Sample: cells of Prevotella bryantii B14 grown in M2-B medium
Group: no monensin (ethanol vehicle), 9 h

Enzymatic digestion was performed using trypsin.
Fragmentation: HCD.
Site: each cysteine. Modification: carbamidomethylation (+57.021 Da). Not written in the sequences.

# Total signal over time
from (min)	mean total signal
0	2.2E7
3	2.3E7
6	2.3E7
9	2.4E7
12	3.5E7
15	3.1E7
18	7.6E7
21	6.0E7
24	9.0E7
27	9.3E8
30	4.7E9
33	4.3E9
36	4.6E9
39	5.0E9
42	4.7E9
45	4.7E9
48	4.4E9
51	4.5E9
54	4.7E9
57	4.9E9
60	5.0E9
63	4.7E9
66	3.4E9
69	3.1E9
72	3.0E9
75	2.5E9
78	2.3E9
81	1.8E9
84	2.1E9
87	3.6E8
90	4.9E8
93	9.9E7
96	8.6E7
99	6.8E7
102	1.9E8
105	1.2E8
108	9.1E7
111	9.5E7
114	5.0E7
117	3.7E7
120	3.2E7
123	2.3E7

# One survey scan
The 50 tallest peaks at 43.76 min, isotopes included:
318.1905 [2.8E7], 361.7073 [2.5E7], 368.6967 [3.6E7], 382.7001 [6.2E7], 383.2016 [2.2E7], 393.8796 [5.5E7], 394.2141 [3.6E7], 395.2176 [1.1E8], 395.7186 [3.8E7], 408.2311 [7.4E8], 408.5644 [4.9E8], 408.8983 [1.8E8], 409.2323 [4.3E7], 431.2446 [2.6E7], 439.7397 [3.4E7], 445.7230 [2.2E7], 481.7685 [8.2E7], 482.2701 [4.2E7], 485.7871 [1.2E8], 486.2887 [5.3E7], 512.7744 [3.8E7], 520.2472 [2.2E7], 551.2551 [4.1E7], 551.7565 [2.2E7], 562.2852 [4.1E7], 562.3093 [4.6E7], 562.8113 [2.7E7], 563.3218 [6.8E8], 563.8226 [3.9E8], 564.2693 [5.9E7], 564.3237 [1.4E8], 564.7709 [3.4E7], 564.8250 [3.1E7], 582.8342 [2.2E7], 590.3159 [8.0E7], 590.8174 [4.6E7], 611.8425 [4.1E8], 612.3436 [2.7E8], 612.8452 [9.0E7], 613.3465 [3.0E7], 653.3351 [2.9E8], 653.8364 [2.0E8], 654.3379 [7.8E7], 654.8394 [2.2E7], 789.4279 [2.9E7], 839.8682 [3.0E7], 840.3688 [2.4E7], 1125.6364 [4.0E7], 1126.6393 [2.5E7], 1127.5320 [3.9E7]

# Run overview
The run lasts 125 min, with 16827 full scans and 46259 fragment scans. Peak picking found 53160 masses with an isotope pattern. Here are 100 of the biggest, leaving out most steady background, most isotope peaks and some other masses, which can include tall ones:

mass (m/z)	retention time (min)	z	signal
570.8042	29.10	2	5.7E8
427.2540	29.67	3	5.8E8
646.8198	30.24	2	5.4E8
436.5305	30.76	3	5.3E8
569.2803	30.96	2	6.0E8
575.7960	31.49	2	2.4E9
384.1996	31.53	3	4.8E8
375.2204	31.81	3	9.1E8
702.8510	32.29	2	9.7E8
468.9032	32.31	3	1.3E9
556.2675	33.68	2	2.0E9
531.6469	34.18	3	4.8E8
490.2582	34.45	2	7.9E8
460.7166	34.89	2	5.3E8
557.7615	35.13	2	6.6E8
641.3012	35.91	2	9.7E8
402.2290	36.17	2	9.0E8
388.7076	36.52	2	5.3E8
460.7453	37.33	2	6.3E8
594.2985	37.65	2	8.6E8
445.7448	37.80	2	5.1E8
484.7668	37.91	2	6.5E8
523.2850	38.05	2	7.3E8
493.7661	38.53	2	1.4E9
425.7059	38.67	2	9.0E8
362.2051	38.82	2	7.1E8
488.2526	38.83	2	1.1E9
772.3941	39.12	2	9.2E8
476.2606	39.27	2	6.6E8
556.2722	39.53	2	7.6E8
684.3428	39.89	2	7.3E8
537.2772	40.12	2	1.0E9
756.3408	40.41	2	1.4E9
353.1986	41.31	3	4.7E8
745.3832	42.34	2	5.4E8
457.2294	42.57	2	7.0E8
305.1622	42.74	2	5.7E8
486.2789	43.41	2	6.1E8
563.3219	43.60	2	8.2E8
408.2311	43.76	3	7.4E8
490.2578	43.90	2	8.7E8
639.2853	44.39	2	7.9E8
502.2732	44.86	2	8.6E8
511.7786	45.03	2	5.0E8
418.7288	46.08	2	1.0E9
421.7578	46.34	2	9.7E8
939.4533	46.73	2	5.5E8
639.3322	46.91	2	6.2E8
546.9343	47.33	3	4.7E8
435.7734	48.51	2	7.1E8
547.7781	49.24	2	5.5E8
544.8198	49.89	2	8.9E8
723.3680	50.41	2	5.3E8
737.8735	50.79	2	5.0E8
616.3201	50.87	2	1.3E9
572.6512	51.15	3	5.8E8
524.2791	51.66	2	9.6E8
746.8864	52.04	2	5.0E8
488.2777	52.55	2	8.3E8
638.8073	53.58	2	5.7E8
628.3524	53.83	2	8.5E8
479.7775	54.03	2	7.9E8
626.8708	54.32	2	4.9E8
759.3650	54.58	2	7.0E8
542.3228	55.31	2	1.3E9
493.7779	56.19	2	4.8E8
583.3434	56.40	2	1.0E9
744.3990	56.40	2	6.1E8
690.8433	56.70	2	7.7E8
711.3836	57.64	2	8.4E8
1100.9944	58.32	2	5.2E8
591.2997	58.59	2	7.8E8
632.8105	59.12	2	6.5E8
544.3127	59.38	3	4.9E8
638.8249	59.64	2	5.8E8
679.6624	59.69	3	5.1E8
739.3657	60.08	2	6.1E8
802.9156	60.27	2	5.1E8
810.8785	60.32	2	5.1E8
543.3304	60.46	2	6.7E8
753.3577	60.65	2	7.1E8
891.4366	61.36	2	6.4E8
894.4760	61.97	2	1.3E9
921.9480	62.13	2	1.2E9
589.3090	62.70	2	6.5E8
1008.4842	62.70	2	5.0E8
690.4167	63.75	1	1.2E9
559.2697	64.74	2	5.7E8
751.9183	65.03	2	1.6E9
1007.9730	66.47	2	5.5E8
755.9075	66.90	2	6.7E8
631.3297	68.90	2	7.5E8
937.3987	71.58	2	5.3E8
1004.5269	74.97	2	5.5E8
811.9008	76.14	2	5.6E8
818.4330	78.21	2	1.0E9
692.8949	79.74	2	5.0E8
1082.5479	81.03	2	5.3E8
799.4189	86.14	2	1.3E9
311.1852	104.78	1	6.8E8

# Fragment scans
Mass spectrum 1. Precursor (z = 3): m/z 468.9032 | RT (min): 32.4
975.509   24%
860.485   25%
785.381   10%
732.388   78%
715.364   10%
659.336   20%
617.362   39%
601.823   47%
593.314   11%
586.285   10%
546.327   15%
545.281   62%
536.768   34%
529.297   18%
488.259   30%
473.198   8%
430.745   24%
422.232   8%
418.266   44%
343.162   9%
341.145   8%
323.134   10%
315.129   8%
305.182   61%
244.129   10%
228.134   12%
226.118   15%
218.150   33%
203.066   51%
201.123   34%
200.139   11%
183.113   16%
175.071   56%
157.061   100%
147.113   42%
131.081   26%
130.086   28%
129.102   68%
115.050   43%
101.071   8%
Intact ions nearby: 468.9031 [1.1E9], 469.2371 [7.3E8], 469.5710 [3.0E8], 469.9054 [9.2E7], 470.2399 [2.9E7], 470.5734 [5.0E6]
Candidate peptides:
#1 SDLNDKDAQLSAK, 0.99
Fragment ions: 101.071 (Q immonium) | 129.102 (y1-H2O) | 130.086 (y1-NH3) | 147.113 (y1) | 175.071 (a2) | 200.139 (y2-H2O) | 201.123 (y2-NH3) | 203.066 (b2) | 218.150 (y2) | 228.134 (LN internal) | 244.129 (DK internal) | 305.182 (y3) | 315.129 (DAQ internal) | 343.162 (DLN internal) | 418.266 (y4) | 422.232 (y8-NH3++) | 430.745 (y8++) | 473.198 (NDKD internal) | 488.259 (y9++) | 529.297 (y5-NH3) | 536.768 (y10-NH3++) | 545.281 (y10++) | 546.327 (y5) | 593.314 (y11-NH3++) | 601.823 (y11++) | 617.362 (y6) | 659.336 (y12++) | 715.364 (y7-NH3) | 732.388 (y7) | 860.485 (y8) | 975.509 (y9)

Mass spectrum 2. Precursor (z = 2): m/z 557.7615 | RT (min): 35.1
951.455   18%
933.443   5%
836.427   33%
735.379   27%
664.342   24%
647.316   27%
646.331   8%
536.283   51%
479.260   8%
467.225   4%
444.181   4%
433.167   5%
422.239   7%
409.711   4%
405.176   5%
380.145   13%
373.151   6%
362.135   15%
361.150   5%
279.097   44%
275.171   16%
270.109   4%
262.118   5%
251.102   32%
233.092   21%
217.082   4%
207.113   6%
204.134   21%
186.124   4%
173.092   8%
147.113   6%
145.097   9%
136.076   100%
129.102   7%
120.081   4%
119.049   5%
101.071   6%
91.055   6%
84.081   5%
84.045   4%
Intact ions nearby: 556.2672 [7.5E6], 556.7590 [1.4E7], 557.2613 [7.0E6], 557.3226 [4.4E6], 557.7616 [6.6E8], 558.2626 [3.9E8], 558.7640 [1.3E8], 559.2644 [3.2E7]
Candidate peptides:
#1 YDTAQGGFAGK, 0.99
Fragment ions: 84.045 (Q-NH3 immonium) | 84.081 (K-NH3 immonium) | 101.071 (Q immonium) | 120.081 (F immonium) | 129.102 (y1-H2O) | 136.076 (Y immonium) | 145.097 (TA-CO internal) | 147.113 (y1) | 173.092 (TA internal) | 186.124 (y2-H2O) | 204.134 (y2) | 217.082 (DT internal) | 251.102 (a2) | 262.118 (GGF internal) | 275.171 (y3) | 279.097 (b2) | 362.135 (b3-H2O) | 380.145 (b3) | 409.711 (y9-H2O++) | 422.239 (y4) | 433.167 (b4-H2O) | 467.225 (y10-H2O++) | 479.260 (y5) | 536.283 (y6) | 647.316 (y7-NH3) | 664.342 (y7) | 735.379 (y8) | 836.427 (y9) | 933.443 (y10-H2O) | 951.455 (y10)

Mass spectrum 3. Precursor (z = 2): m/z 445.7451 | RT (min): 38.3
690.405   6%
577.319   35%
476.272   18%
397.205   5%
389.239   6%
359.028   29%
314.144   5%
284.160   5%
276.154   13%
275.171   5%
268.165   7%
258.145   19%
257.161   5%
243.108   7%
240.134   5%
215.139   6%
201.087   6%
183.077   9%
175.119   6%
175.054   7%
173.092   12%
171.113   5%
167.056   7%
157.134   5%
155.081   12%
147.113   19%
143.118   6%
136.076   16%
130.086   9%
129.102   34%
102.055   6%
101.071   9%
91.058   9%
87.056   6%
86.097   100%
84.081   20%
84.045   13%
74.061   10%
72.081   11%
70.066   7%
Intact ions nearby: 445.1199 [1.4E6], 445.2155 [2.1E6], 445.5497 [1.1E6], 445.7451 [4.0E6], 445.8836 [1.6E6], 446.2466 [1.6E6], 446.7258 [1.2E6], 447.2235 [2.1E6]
Candidate peptides:
#1 EAITSIEK, 0.99
Fragment ions: 74.061 (T immonium) | 84.045 (E-H2O immonium) | 84.081 (K-NH3 immonium) | 86.097 (L/I immonium) | 102.055 (a1) | 129.102 (y1-H2O) | 130.086 (y1-NH3) | 147.113 (y1) | 173.092 (a2) | 183.077 (b2-H2O) | 201.087 (b2) | 215.139 (IT internal) | 258.145 (y2-H2O) | 276.154 (y2) | 389.239 (y3) | 397.205 (b4-H2O) | 476.272 (y4) | 577.319 (y5) | 690.405 (y6)

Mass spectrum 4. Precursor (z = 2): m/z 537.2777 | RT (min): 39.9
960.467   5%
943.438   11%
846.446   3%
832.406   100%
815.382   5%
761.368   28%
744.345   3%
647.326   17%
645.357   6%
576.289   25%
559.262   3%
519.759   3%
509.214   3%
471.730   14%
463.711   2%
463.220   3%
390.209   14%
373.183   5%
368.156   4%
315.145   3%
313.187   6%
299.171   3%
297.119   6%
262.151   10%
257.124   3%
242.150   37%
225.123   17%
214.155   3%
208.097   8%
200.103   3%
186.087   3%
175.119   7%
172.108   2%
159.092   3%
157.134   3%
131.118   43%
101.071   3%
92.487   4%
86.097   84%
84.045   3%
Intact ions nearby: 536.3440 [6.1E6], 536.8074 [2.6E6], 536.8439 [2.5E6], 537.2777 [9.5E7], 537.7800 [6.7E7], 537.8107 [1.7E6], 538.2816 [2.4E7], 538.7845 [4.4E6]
Candidate peptides:
#1 LQANAWQSR, 0.99
Fragment ions: 84.045 (Q-NH3 immonium) | 86.097 (L/I immonium) | 101.071 (Q immonium) | 159.092 (W immonium) | 172.108 (QA-CO internal) | 175.119 (y1) | 186.087 (AN internal) | 200.103 (QA internal) | 214.155 (a2) | 225.123 (b2-NH3) | 242.150 (b2) | 257.124 (ANA internal) | 262.151 (y2) | 313.187 (b3) | 315.145 (WQ internal) | 373.183 (y3-NH3) | 390.209 (y3) | 471.730 (y8-H2O++) | 559.262 (y4-NH3) | 576.289 (y4) | 647.326 (y5) | 744.345 (y6-NH3) | 761.368 (y6) | 815.382 (y7-NH3) | 832.406 (y7) | 943.438 (y8-NH3) | 960.467 (y8)

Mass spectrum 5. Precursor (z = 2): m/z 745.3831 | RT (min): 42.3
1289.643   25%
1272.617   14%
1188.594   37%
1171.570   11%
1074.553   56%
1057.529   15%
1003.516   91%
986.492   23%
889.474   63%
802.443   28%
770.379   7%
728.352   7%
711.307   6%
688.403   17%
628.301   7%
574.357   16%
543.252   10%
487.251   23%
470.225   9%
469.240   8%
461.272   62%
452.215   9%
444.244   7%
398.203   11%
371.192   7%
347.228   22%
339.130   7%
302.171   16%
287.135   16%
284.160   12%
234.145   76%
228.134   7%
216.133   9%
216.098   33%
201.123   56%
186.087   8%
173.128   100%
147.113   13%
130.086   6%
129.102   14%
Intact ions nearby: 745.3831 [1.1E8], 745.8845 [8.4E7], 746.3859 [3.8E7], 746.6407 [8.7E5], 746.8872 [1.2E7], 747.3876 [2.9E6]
Candidate peptides:
#1 SLTNANSNNINISK, 0.99
Fragment ions: 129.102 (y1-H2O) | 130.086 (y1-NH3) | 147.113 (y1) | 173.128 (a2) | 186.087 (NA internal) | 201.123 (b2) | 216.098 (TN internal) | 216.133 (y2-H2O) | 228.134 (NI internal) | 234.145 (y2) | 284.160 (b3-H2O) | 287.135 (TNA internal) | 302.171 (b3) | 347.228 (y3) | 398.203 (b4-H2O) | 444.244 (y4-NH3) | 461.272 (y4) | 469.240 (b5-H2O) | 470.225 (b5-NH3) | 487.251 (b5) | 574.357 (y5) | 688.403 (y6) | 802.443 (y7) | 889.474 (y8) | 986.492 (y9-NH3) | 1003.516 (y9) | 1057.529 (y10-NH3) | 1074.553 (y10) | 1171.570 (y11-NH3) | 1188.594 (y11) | 1272.617 (y12-NH3) | 1289.643 (y12)

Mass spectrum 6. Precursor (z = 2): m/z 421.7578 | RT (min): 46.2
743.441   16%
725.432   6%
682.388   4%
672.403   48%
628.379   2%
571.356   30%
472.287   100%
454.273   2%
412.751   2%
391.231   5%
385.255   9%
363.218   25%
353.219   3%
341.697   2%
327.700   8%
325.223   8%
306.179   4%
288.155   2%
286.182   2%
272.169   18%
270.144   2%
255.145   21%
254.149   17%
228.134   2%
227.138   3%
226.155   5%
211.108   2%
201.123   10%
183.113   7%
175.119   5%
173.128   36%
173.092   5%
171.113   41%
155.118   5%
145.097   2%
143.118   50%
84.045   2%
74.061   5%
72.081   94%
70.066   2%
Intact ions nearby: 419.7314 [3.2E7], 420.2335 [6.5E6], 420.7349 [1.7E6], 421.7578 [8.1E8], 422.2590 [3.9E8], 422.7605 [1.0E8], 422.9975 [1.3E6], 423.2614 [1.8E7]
Candidate peptides:
#1 VATVSLPR, 0.99
Fragment ions: 70.066 (P immonium) | 72.081 (V immonium) | 74.061 (T immonium) | 143.118 (a2) | 145.097 (AT-CO internal) | 171.113 (b2) | 173.092 (AT internal) | 173.128 (TV-CO internal) | 175.119 (y1) | 183.113 (TV-H2O internal) | 201.123 (TV internal) | 228.134 (y4-NH3++) | 254.149 (b3-H2O) | 255.145 (y2-NH3) | 270.144 (TVS-H2O internal) | 272.169 (y2) | 286.182 (y5++) | 288.155 (TVS internal) | 327.700 (y6-H2O++) | 353.219 (b4-H2O) | 363.218 (y7-H2O++) | 385.255 (y3) | 412.751 (parent-H2O++) | 454.273 (y4-H2O) | 472.287 (y4) | 672.403 (y6) | 725.432 (y7-H2O) | 743.441 (y7)

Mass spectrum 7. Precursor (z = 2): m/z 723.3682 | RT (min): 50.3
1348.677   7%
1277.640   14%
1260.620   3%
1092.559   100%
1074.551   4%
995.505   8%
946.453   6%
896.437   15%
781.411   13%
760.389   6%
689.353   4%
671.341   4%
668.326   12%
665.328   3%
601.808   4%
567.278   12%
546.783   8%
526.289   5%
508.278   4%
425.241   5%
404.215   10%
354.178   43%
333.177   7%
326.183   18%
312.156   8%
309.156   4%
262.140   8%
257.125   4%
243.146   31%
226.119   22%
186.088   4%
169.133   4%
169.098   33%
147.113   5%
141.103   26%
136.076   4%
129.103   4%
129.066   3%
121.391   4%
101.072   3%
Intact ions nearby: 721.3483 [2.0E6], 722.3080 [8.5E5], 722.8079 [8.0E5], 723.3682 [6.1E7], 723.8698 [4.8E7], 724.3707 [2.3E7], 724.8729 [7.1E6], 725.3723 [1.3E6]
Candidate peptides:
#1 PAGQPVDLTYAADK, 0.99
Fragment ions: 101.072 (Q immonium) | 129.066 (AG internal) | 129.103 (y1-H2O) | 136.076 (Y immonium) | 141.103 (a2) | 147.113 (y1) | 169.098 (b2) | 186.088 (GQ internal) | 226.119 (b3) | 257.125 (AGQ internal) | 262.140 (y2) | 312.156 (PVD internal) | 326.183 (a4) | 333.177 (y3) | 354.178 (b4) | 404.215 (y4) | 425.241 (PVDL internal) | 526.289 (PVDLT internal) | 546.783 (y10++) | 567.278 (y5) | 601.808 (y11-H2O++) | 665.328 (b7) | 668.326 (y6) | 689.353 (PVDLTY internal) | 781.411 (y7) | 896.437 (y8) | 995.505 (y9) | 1074.551 (y10-H2O) | 1092.559 (y10) | 1260.620 (y12-NH3) | 1277.640 (y12) | 1348.677 (y13)

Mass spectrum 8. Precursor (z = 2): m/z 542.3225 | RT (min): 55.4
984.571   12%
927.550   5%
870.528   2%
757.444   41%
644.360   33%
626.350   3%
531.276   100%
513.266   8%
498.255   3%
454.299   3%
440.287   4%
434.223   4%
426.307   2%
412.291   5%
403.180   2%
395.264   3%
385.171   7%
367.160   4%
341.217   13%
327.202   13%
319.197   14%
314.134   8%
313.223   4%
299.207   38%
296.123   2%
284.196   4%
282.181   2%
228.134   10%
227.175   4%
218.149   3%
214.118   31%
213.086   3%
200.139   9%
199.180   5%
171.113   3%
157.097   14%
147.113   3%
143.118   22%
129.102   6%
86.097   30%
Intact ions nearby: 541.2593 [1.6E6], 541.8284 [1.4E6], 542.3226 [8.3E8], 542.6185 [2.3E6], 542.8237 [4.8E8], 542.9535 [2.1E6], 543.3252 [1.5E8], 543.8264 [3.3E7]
Candidate peptides:
#1 VGGIIIPDTAK, 0.99
Fragment ions: 86.097 (L/I immonium) | 129.102 (a2) | 143.118 (GI-CO internal) | 147.113 (y1) | 157.097 (b2) | 171.113 (GI internal) | 199.180 (II-CO internal) | 200.139 (y2-H2O) | 213.086 (PD internal) | 214.118 (b3) | 218.149 (y2) | 227.175 (II internal) | 228.134 (GGI internal) | 284.196 (GII internal) | 296.123 (PDT-H2O internal) | 299.207 (a4) | 314.134 (PDT internal) | 319.197 (y3) | 327.202 (b4) | 341.217 (GGII internal) | 385.171 (PDTA internal) | 412.291 (a5) | 434.223 (y4) | 440.287 (b5) | 513.266 (y5-H2O) | 531.276 (y5) | 626.350 (y6-H2O) | 644.360 (y6) | 757.444 (y7) | 870.528 (y8) | 927.550 (y9) | 984.571 (y10)

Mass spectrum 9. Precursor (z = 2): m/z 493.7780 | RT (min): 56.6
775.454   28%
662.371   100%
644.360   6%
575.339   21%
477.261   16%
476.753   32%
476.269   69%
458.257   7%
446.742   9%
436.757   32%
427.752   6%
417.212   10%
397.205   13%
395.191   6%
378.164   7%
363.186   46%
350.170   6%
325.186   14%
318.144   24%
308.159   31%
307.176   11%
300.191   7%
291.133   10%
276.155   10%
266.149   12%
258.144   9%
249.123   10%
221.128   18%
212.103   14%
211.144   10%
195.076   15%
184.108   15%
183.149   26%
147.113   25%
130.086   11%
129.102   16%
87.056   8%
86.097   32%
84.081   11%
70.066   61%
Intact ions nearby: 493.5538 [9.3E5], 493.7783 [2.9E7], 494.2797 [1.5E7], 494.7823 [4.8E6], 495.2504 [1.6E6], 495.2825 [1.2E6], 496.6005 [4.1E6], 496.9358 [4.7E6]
Candidate peptides:
#1 NPLSVLSEK, 0.99
Fragment ions: 70.066 (P immonium) | 84.081 (K-NH3 immonium) | 86.097 (L/I immonium) | 87.056 (a1) | 129.102 (y1-H2O) | 130.086 (y1-NH3) | 147.113 (y1) | 183.149 (PL-CO internal) | 184.108 (a2) | 195.076 (b2-NH3) | 211.144 (PL internal) | 212.103 (b2) | 258.144 (y2-H2O) | 276.155 (y2) | 300.191 (LSV internal) | 307.176 (b3-H2O) | 308.159 (b3-NH3) | 325.186 (b3) | 363.186 (y3) | 395.191 (b4-NH3) | 427.752 (y8-H2O++) | 436.757 (y8++) | 458.257 (y4-H2O) | 476.269 (y4) | 575.339 (y5) | 644.360 (y6-H2O) | 662.371 (y6) | 775.454 (y7)

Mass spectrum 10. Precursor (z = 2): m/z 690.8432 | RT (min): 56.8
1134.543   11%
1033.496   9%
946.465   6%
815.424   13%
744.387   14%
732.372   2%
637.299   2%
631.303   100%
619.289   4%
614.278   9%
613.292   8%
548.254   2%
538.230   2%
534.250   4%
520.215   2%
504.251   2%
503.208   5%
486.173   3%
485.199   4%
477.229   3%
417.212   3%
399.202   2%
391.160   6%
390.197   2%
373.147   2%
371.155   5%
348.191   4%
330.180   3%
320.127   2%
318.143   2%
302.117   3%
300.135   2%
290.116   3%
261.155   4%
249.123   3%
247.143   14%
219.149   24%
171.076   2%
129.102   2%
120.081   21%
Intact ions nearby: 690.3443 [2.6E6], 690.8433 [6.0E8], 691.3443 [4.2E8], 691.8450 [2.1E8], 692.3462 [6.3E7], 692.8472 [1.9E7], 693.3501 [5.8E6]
Candidate peptides:
#1 VFTSMAIPGSENK, 0.99
Fragment ions: 120.081 (F immonium) | 129.102 (y1-H2O) | 219.149 (a2) | 247.143 (b2) | 249.123 (FT internal) | 261.155 (y2) | 290.116 (SMA internal) | 302.117 (TSM-H2O internal) | 320.127 (TSM internal) | 330.180 (b3-H2O) | 348.191 (b3) | 371.155 (PGSE internal) | 390.197 (y3) | 391.160 (TSMA internal) | 417.212 (b4-H2O) | 477.229 (y4) | 485.199 (PGSEN internal) | 534.250 (y5) | 548.254 (b5-H2O) | 613.292 (y6-H2O) | 614.278 (y6-NH3) | 619.289 (b6-H2O) | 631.303 (y6) | 637.299 (b6) | 732.372 (b7-H2O) | 744.387 (y7) | 815.424 (y8) | 946.465 (y9) | 1033.496 (y10) | 1134.543 (y11)

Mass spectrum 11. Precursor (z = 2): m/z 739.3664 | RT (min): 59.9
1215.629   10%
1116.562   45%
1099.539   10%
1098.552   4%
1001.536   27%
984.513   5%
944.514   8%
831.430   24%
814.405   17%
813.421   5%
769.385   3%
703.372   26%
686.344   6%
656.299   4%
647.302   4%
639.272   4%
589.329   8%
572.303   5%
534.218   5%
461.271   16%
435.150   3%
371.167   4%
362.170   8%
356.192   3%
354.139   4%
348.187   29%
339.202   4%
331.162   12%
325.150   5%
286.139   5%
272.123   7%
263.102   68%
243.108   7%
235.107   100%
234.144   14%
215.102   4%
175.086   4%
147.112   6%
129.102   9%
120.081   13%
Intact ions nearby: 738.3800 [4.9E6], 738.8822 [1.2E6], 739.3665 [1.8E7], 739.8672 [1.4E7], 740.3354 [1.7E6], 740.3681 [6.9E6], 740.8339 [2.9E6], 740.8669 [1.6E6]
Candidate peptides:
#1 DFVDGLQNQINSK, 0.99
Fragment ions: 120.081 (F immonium) | 129.102 (y1-H2O) | 147.112 (y1) | 215.102 (VD internal) | 234.144 (y2) | 235.107 (a2) | 243.108 (QN internal) | 263.102 (b2) | 272.123 (VDG internal) | 286.139 (DGL internal) | 331.162 (y3-NH3) | 348.187 (y3) | 356.192 (LQN internal) | 362.170 (b3) | 371.167 (QNQ internal) | 461.271 (y4) | 534.218 (b5) | 572.303 (y5-NH3) | 589.329 (y5) | 647.302 (b6) | 686.344 (y6-NH3) | 703.372 (y6) | 813.421 (y7-H2O) | 814.405 (y7-NH3) | 831.430 (y7) | 944.514 (y8) | 984.513 (y9-NH3) | 1001.536 (y9) | 1098.552 (y10-H2O) | 1099.539 (y10-NH3) | 1116.562 (y10) | 1215.629 (y11)

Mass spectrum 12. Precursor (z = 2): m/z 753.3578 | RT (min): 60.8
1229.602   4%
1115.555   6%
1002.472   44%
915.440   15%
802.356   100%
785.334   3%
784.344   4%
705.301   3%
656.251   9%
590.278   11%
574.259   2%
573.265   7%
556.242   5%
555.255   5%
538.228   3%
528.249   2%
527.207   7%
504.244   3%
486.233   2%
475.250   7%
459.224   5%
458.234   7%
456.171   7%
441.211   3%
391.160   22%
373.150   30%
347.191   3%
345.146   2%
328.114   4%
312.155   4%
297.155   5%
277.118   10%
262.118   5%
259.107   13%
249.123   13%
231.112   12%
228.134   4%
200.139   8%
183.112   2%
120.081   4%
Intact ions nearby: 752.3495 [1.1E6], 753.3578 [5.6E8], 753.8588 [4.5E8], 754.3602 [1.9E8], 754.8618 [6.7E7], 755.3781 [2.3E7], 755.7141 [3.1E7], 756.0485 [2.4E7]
Candidate peptides:
#1 EFNISIPDDQAEK, 0.99
Fragment ions: 120.081 (F immonium) | 200.139 (NI-CO internal) | 228.134 (NI internal) | 249.123 (a2) | 259.107 (b2-H2O) | 262.118 (FN internal) | 277.118 (b2) | 328.114 (PDD internal) | 347.191 (y3) | 373.150 (b3-H2O) | 391.160 (b3) | 456.171 (PDDQ internal) | 475.250 (y4) | 486.233 (b4-H2O) | 504.244 (b4) | 527.207 (PDDQA internal) | 573.265 (b5-H2O) | 590.278 (y5) | 656.251 (PDDQAE internal) | 705.301 (y6) | 784.344 (y7-H2O) | 785.334 (y7-NH3) | 802.356 (y7) | 915.440 (y8) | 1002.472 (y9) | 1115.555 (y10) | 1229.602 (y11)

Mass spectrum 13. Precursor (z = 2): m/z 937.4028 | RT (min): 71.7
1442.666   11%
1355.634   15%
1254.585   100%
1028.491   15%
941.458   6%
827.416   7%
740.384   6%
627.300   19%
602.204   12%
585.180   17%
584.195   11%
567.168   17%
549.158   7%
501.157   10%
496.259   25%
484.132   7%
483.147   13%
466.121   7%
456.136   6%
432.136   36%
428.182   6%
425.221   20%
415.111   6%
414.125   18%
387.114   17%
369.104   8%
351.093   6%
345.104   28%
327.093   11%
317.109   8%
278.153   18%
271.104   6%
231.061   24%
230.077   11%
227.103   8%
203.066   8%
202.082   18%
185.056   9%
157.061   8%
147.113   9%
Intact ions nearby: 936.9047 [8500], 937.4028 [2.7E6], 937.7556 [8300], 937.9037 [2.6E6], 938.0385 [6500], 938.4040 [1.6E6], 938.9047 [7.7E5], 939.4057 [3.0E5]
Candidate peptides:
#1 DDNSSTPESNSLMAFMK, 0.99
Fragment ions: 147.113 (y1) | 202.082 (NS internal) | 203.066 (a2) | 227.103 (PE internal) | 230.077 (DN internal) | 231.061 (b2) | 278.153 (y2) | 317.109 (a3) | 327.093 (b3-H2O) | 345.104 (b3) | 414.125 (b4-H2O) | 415.111 (b4-NH3) | 425.221 (y3) | 432.136 (b4) | 496.259 (y4) | 501.157 (b5-H2O) | 602.204 (b6-H2O) | 627.300 (y5) | 740.384 (y6) | 827.416 (y7) | 941.458 (y8) | 1028.491 (y9) | 1254.585 (y11) | 1355.634 (y12) | 1442.666 (y13)

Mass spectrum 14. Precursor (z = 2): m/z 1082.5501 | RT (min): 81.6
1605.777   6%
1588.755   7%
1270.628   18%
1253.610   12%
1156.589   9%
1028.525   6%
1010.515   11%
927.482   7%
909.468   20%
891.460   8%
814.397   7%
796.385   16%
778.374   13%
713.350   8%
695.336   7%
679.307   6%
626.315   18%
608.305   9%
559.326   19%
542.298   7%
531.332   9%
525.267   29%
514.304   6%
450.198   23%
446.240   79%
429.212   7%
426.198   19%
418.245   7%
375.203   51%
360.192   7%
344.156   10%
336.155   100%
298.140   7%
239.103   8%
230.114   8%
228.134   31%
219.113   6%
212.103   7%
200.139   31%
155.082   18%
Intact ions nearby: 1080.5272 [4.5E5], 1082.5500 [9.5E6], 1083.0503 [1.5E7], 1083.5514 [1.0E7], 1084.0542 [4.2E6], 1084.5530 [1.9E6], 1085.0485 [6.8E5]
Candidate peptides:
#1 NIFAIPAEQVTSTITQNPGY, 0.90
Fragment ions: 155.082 (PG internal) | 200.139 (a2) | 212.103 (NP internal) | 219.113 (FA internal) | 228.134 (b2) | 230.114 (TQ internal) | 239.103 (y2) | 298.140 (PAE internal) | 336.155 (y3) | 344.156 (TQN internal) | 375.203 (b3) | 418.245 (a4) | 426.198 (PAEQ internal) | 429.212 (b4-NH3) | 446.240 (b4) | 450.198 (y4) | 525.267 (PAEQV internal) | 531.332 (a5) | 542.298 (b5-NH3) | 559.326 (b5) | 626.315 (PAEQVT internal) | 679.307 (y6) | 1588.755 (y15-NH3) | 1605.777 (y15)

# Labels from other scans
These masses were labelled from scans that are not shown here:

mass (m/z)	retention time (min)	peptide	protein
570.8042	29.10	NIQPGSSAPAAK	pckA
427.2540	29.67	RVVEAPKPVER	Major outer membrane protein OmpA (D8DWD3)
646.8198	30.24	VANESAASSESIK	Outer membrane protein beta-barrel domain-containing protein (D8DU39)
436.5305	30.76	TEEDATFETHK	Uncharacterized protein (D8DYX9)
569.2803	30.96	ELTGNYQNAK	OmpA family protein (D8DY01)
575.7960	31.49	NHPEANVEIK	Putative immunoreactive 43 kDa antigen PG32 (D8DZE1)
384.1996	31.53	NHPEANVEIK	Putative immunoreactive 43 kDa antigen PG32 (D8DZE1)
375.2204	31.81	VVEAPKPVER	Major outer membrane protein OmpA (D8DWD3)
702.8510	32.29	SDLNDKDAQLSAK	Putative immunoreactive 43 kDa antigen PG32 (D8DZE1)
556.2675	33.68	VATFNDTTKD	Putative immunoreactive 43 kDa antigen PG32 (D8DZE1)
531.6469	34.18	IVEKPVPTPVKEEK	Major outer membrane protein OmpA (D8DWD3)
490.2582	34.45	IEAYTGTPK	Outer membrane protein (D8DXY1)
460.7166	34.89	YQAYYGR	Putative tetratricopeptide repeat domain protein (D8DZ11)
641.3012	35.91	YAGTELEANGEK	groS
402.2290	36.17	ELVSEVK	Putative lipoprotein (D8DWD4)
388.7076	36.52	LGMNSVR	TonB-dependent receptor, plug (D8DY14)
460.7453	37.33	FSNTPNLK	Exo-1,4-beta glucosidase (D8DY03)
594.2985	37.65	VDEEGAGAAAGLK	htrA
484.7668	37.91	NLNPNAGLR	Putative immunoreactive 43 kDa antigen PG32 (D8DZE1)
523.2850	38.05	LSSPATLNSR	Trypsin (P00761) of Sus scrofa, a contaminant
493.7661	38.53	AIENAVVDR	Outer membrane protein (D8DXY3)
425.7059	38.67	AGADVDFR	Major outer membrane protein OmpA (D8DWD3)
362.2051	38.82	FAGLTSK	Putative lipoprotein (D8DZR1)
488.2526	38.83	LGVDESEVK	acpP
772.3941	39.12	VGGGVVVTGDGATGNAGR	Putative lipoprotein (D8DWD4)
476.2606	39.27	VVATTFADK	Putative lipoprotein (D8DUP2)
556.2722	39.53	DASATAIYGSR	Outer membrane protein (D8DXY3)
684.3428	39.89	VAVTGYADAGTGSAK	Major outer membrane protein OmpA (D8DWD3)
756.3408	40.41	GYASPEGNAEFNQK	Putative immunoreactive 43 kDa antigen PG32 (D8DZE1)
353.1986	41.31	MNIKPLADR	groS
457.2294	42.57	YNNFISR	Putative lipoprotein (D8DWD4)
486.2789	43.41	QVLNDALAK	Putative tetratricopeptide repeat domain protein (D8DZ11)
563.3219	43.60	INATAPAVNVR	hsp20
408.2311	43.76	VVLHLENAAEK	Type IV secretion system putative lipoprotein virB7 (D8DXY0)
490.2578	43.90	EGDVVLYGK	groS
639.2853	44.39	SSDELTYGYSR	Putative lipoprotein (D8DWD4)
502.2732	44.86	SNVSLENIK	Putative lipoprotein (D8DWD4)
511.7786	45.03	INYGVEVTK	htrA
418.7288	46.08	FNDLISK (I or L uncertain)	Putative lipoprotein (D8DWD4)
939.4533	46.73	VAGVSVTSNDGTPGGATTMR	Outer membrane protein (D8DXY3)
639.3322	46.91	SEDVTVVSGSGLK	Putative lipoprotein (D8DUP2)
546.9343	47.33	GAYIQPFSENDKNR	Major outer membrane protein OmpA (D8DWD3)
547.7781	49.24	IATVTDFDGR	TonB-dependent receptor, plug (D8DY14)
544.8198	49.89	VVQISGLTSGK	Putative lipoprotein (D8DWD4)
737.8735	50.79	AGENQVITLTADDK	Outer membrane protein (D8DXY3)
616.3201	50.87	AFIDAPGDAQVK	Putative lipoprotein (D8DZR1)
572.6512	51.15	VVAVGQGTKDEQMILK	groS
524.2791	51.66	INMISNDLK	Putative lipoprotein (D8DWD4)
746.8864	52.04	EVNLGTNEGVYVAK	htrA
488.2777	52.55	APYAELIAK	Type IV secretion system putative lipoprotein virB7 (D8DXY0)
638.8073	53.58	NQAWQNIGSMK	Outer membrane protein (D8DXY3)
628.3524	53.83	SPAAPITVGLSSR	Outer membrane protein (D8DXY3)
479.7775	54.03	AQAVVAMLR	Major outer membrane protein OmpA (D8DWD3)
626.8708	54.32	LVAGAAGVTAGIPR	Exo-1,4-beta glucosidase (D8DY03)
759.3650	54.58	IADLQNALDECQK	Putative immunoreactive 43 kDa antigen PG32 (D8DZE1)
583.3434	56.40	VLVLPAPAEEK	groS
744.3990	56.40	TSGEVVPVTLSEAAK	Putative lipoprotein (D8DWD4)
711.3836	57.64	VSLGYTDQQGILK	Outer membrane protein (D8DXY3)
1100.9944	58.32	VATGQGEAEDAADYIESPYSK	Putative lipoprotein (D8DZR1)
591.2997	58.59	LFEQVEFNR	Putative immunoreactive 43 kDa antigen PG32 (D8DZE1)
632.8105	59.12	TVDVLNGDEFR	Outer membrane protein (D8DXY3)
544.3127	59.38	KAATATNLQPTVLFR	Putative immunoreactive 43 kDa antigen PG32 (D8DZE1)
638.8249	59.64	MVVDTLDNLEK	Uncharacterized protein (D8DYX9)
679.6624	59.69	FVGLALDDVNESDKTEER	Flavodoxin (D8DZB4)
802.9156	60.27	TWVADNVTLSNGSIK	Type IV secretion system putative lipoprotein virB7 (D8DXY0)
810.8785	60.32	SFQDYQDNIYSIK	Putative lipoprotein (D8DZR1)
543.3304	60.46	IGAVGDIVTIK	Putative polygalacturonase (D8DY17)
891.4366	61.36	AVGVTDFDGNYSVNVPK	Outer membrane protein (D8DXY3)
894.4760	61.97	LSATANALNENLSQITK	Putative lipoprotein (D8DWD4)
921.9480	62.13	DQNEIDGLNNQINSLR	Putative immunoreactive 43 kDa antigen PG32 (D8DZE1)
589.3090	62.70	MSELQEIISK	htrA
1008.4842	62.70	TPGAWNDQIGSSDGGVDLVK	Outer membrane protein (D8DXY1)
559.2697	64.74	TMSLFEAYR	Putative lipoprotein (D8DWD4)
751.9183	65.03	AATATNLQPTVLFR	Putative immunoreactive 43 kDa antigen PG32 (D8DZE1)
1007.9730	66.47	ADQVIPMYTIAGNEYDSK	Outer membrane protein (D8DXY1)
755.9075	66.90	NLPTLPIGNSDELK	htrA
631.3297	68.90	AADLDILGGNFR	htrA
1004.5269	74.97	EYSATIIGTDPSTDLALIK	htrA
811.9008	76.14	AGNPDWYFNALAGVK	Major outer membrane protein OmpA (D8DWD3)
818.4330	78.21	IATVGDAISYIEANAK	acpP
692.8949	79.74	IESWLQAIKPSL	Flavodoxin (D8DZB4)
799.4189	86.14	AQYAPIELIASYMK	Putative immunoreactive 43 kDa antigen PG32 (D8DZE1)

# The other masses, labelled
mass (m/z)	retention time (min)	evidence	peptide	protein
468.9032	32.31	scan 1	SDLNDKDAQLSAK	Putative immunoreactive 43 kDa antigen PG32 (D8DZE1)
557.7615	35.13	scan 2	YDTAQGGFAGK	gap
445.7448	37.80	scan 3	EAITSIEK	Putative lipoprotein (D8DY16)
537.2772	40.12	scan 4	LQANAWQSR	Major outer membrane protein OmpA (D8DWD3)
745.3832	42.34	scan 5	SLTNANSNNINISK	OmpA family protein (D8DY01)
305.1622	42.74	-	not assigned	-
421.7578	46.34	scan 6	VATVSLPR	Trypsin (P00761) of Sus scrofa, a contaminant
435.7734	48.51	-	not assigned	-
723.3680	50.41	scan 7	PAGQPVDLTYAADK	htrA
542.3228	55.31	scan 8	VGGIIIPDTAK	groS
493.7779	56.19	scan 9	NPLSVLSEK	Outer membrane protein (D8DXY3)
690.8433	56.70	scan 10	VFTSMAIPGSENK	Outer membrane protein (D8DXY1)
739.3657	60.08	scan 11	DFVDGLQNQINSK	Putative lipoprotein (D8DWD4)
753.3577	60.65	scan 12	EFNISIPDDQAEK	acpP
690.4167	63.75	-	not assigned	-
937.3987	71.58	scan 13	DDNSSTPESNSLMAFMK	Putative lipoprotein (D8DZR1)
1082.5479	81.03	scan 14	NIFAIPAEQVTSTITQNPGY	Outer membrane protein (D8DXY2)
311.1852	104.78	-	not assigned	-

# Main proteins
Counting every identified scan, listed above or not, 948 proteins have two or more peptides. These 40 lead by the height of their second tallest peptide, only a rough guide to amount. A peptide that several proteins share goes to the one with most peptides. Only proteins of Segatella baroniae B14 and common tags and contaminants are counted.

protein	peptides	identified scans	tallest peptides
Putative immunoreactive 43 kDa antigen PG32 (PBR_2501, D8DZE1, Segatella baroniae)	74	700	2.4E9 2.0E9 1.6E9
Putative lipoprotein (PBR_1964, D8DWD4, Segatella baroniae)	53	353	1.3E9 1.0E9 9.6E8
Acyl carrier protein (acpP, D8DXQ0, Segatella baroniae)	15	137	1.1E9 1.0E9 7.1E8
Co-chaperonin GroES (groS, D8DZI5, Segatella baroniae)	14	99	1.3E9 1.0E9 9.7E8
Major outer membrane protein OmpA (PBR_1963, D8DWD3, Segatella baroniae)	62	271	1.0E9 9.1E8 9.0E8
Outer membrane protein (PBR_0332, D8DXY3, Segatella baroniae)	119	518	1.4E9 8.5E8 8.4E8
Outer membrane protein (PBR_0330, D8DXY1, Segatella baroniae)	26	137	7.9E8 7.7E8 5.5E8
Probable periplasmic serine endoprotease DegP-like (htrA, D8DWJ3, Segatella baroniae)	72	231	8.6E8 7.5E8 6.7E8
Type IV secretion system putative lipoprotein virB7 (PBR_0329, D8DXY0, Segatella baroniae)	19	80	8.3E8 7.4E8 5.1E8
Trypsin (P00761, Sus scrofa), a common contaminant	14	56	9.7E8 7.3E8 2.1E8
Putative lipoprotein (PBR_0668, D8DZR1, Segatella baroniae)	34	280	1.3E9 7.1E8 5.3E8
Putative lipoprotein (PBR_1365, D8DUP2, Segatella baroniae)	13	53	6.6E8 6.2E8 3.9E8
OmpA family protein (PBR_0350, D8DY01, Segatella baroniae)	24	79	6.0E8 5.4E8 4.2E8
TonB-dependent receptor, plug (PBR_0363, D8DY14, Segatella baroniae)	74	286	5.5E8 5.3E8 4.3E8
Putative tetratricopeptide repeat domain protein (PBR_1916, D8DZ11, Segatella baroniae)	35	130	6.1E8 5.3E8 4.5E8
Uncharacterized protein (PBR_2624, D8DYX9, Segatella baroniae)	19	54	5.8E8 5.3E8 3.8E8
Flavodoxin (PBR_2474, D8DZB4, Segatella baroniae)	23	217	5.1E8 5.0E8 3.5E8
Exo-1,4-beta glucosidase (PBR_0352, D8DY03, Segatella baroniae)	74	264	6.3E8 4.9E8 4.1E8
Small heat shock protein (hsp20, D8DTJ5, Segatella baroniae)	22	115	8.2E8 4.4E8 3.8E8
Outer membrane protein (PBR_0331, D8DXY2, Segatella baroniae)	50	254	5.3E8 4.3E8 3.8E8
Glyceraldehyde-3-phosphate dehydrogenase (gap, D8DZJ1, Segatella baroniae)	24	121	6.6E8 4.3E8 3.7E8
Cationic outer membrane protein OmpH (ompH_1, D8DT44, Segatella baroniae)	12	41	4.6E8 4.1E8 1.3E8
Outer membrane protein beta-barrel domain-containing protein (PBR_2304, D8DU39, Segatella baroniae)	12	39	5.4E8 3.6E8 2.3E8
Putative lipoprotein (PBR_0365, D8DY16, Segatella baroniae)	16	53	5.1E8 3.5E8 9.5E7
Putative polygalacturonase (PBR_0366, D8DY17, Segatella baroniae)	30	95	6.7E8 3.4E8 3.2E8
Uncharacterized protein (PBR_0667, D8DZR0, Segatella baroniae)	24	54	3.5E8 3.3E8 1.5E8
2-dehydro-3-deoxygluconokinase (PBR_1316, D8DWR0, Segatella baroniae)	21	78	3.4E8 3.0E8 2.6E8
Uncharacterized protein (PBR_0146, D8DXW1, Segatella baroniae)	36	119	4.1E8 2.9E8 2.6E8
Putative lipoprotein (PBR_0364, D8DY15, Segatella baroniae)	25	82	2.9E8 2.8E8 2.2E8
DNA-binding protein, HU family (PBR_2891, D8DT29, Segatella baroniae)	8	18	4.4E8 2.8E8 6.0E7
Phosphoenolpyruvate carboxykinase (ATP) (pckA, D8DZS4, Segatella baroniae)	30	95	5.7E8 2.7E8 1.7E8
Alpha-glucosidase (susB, D8DXY7, Segatella baroniae)	53	157	3.8E8 2.6E8 2.6E8
YqeY family protein (PBR_2748, D8DZ35, Segatella baroniae)	18	72	3.7E8 2.6E8 2.4E8
Outer membrane protein beta-barrel domain-containing protein (PBR_1308, D8DWQ2, Segatella baroniae)	7	25	2.9E8 2.5E8 2.3E8
Putative immunoreactive 42kD antigen PG33 (PBR_2058, D8DWM4, Segatella baroniae)	17	38	2.7E8 2.4E8 2.0E8
TPR domain protein (PBR_1107, D8E017, Segatella baroniae)	40	100	2.6E8 2.3E8 1.7E8
Fructan beta-(2,6)-fructosidase (sacC, D8DUL1, Segatella baroniae)	34	94	2.7E8 2.3E8 2.2E8
Uncharacterized protein (PBR_1732, D8DW11, Segatella baroniae)	20	50	2.3E8 2.3E8 1.4E8
Ribosomal subunit interface protein (raiA, D8DU26, Segatella baroniae)	11	30	2.8E8 2.3E8 1.6E8
Triosephosphate isomerase (tpiA_2, D8DVS6, Segatella baroniae)	30	91	3.5E8 2.2E8 2.1E8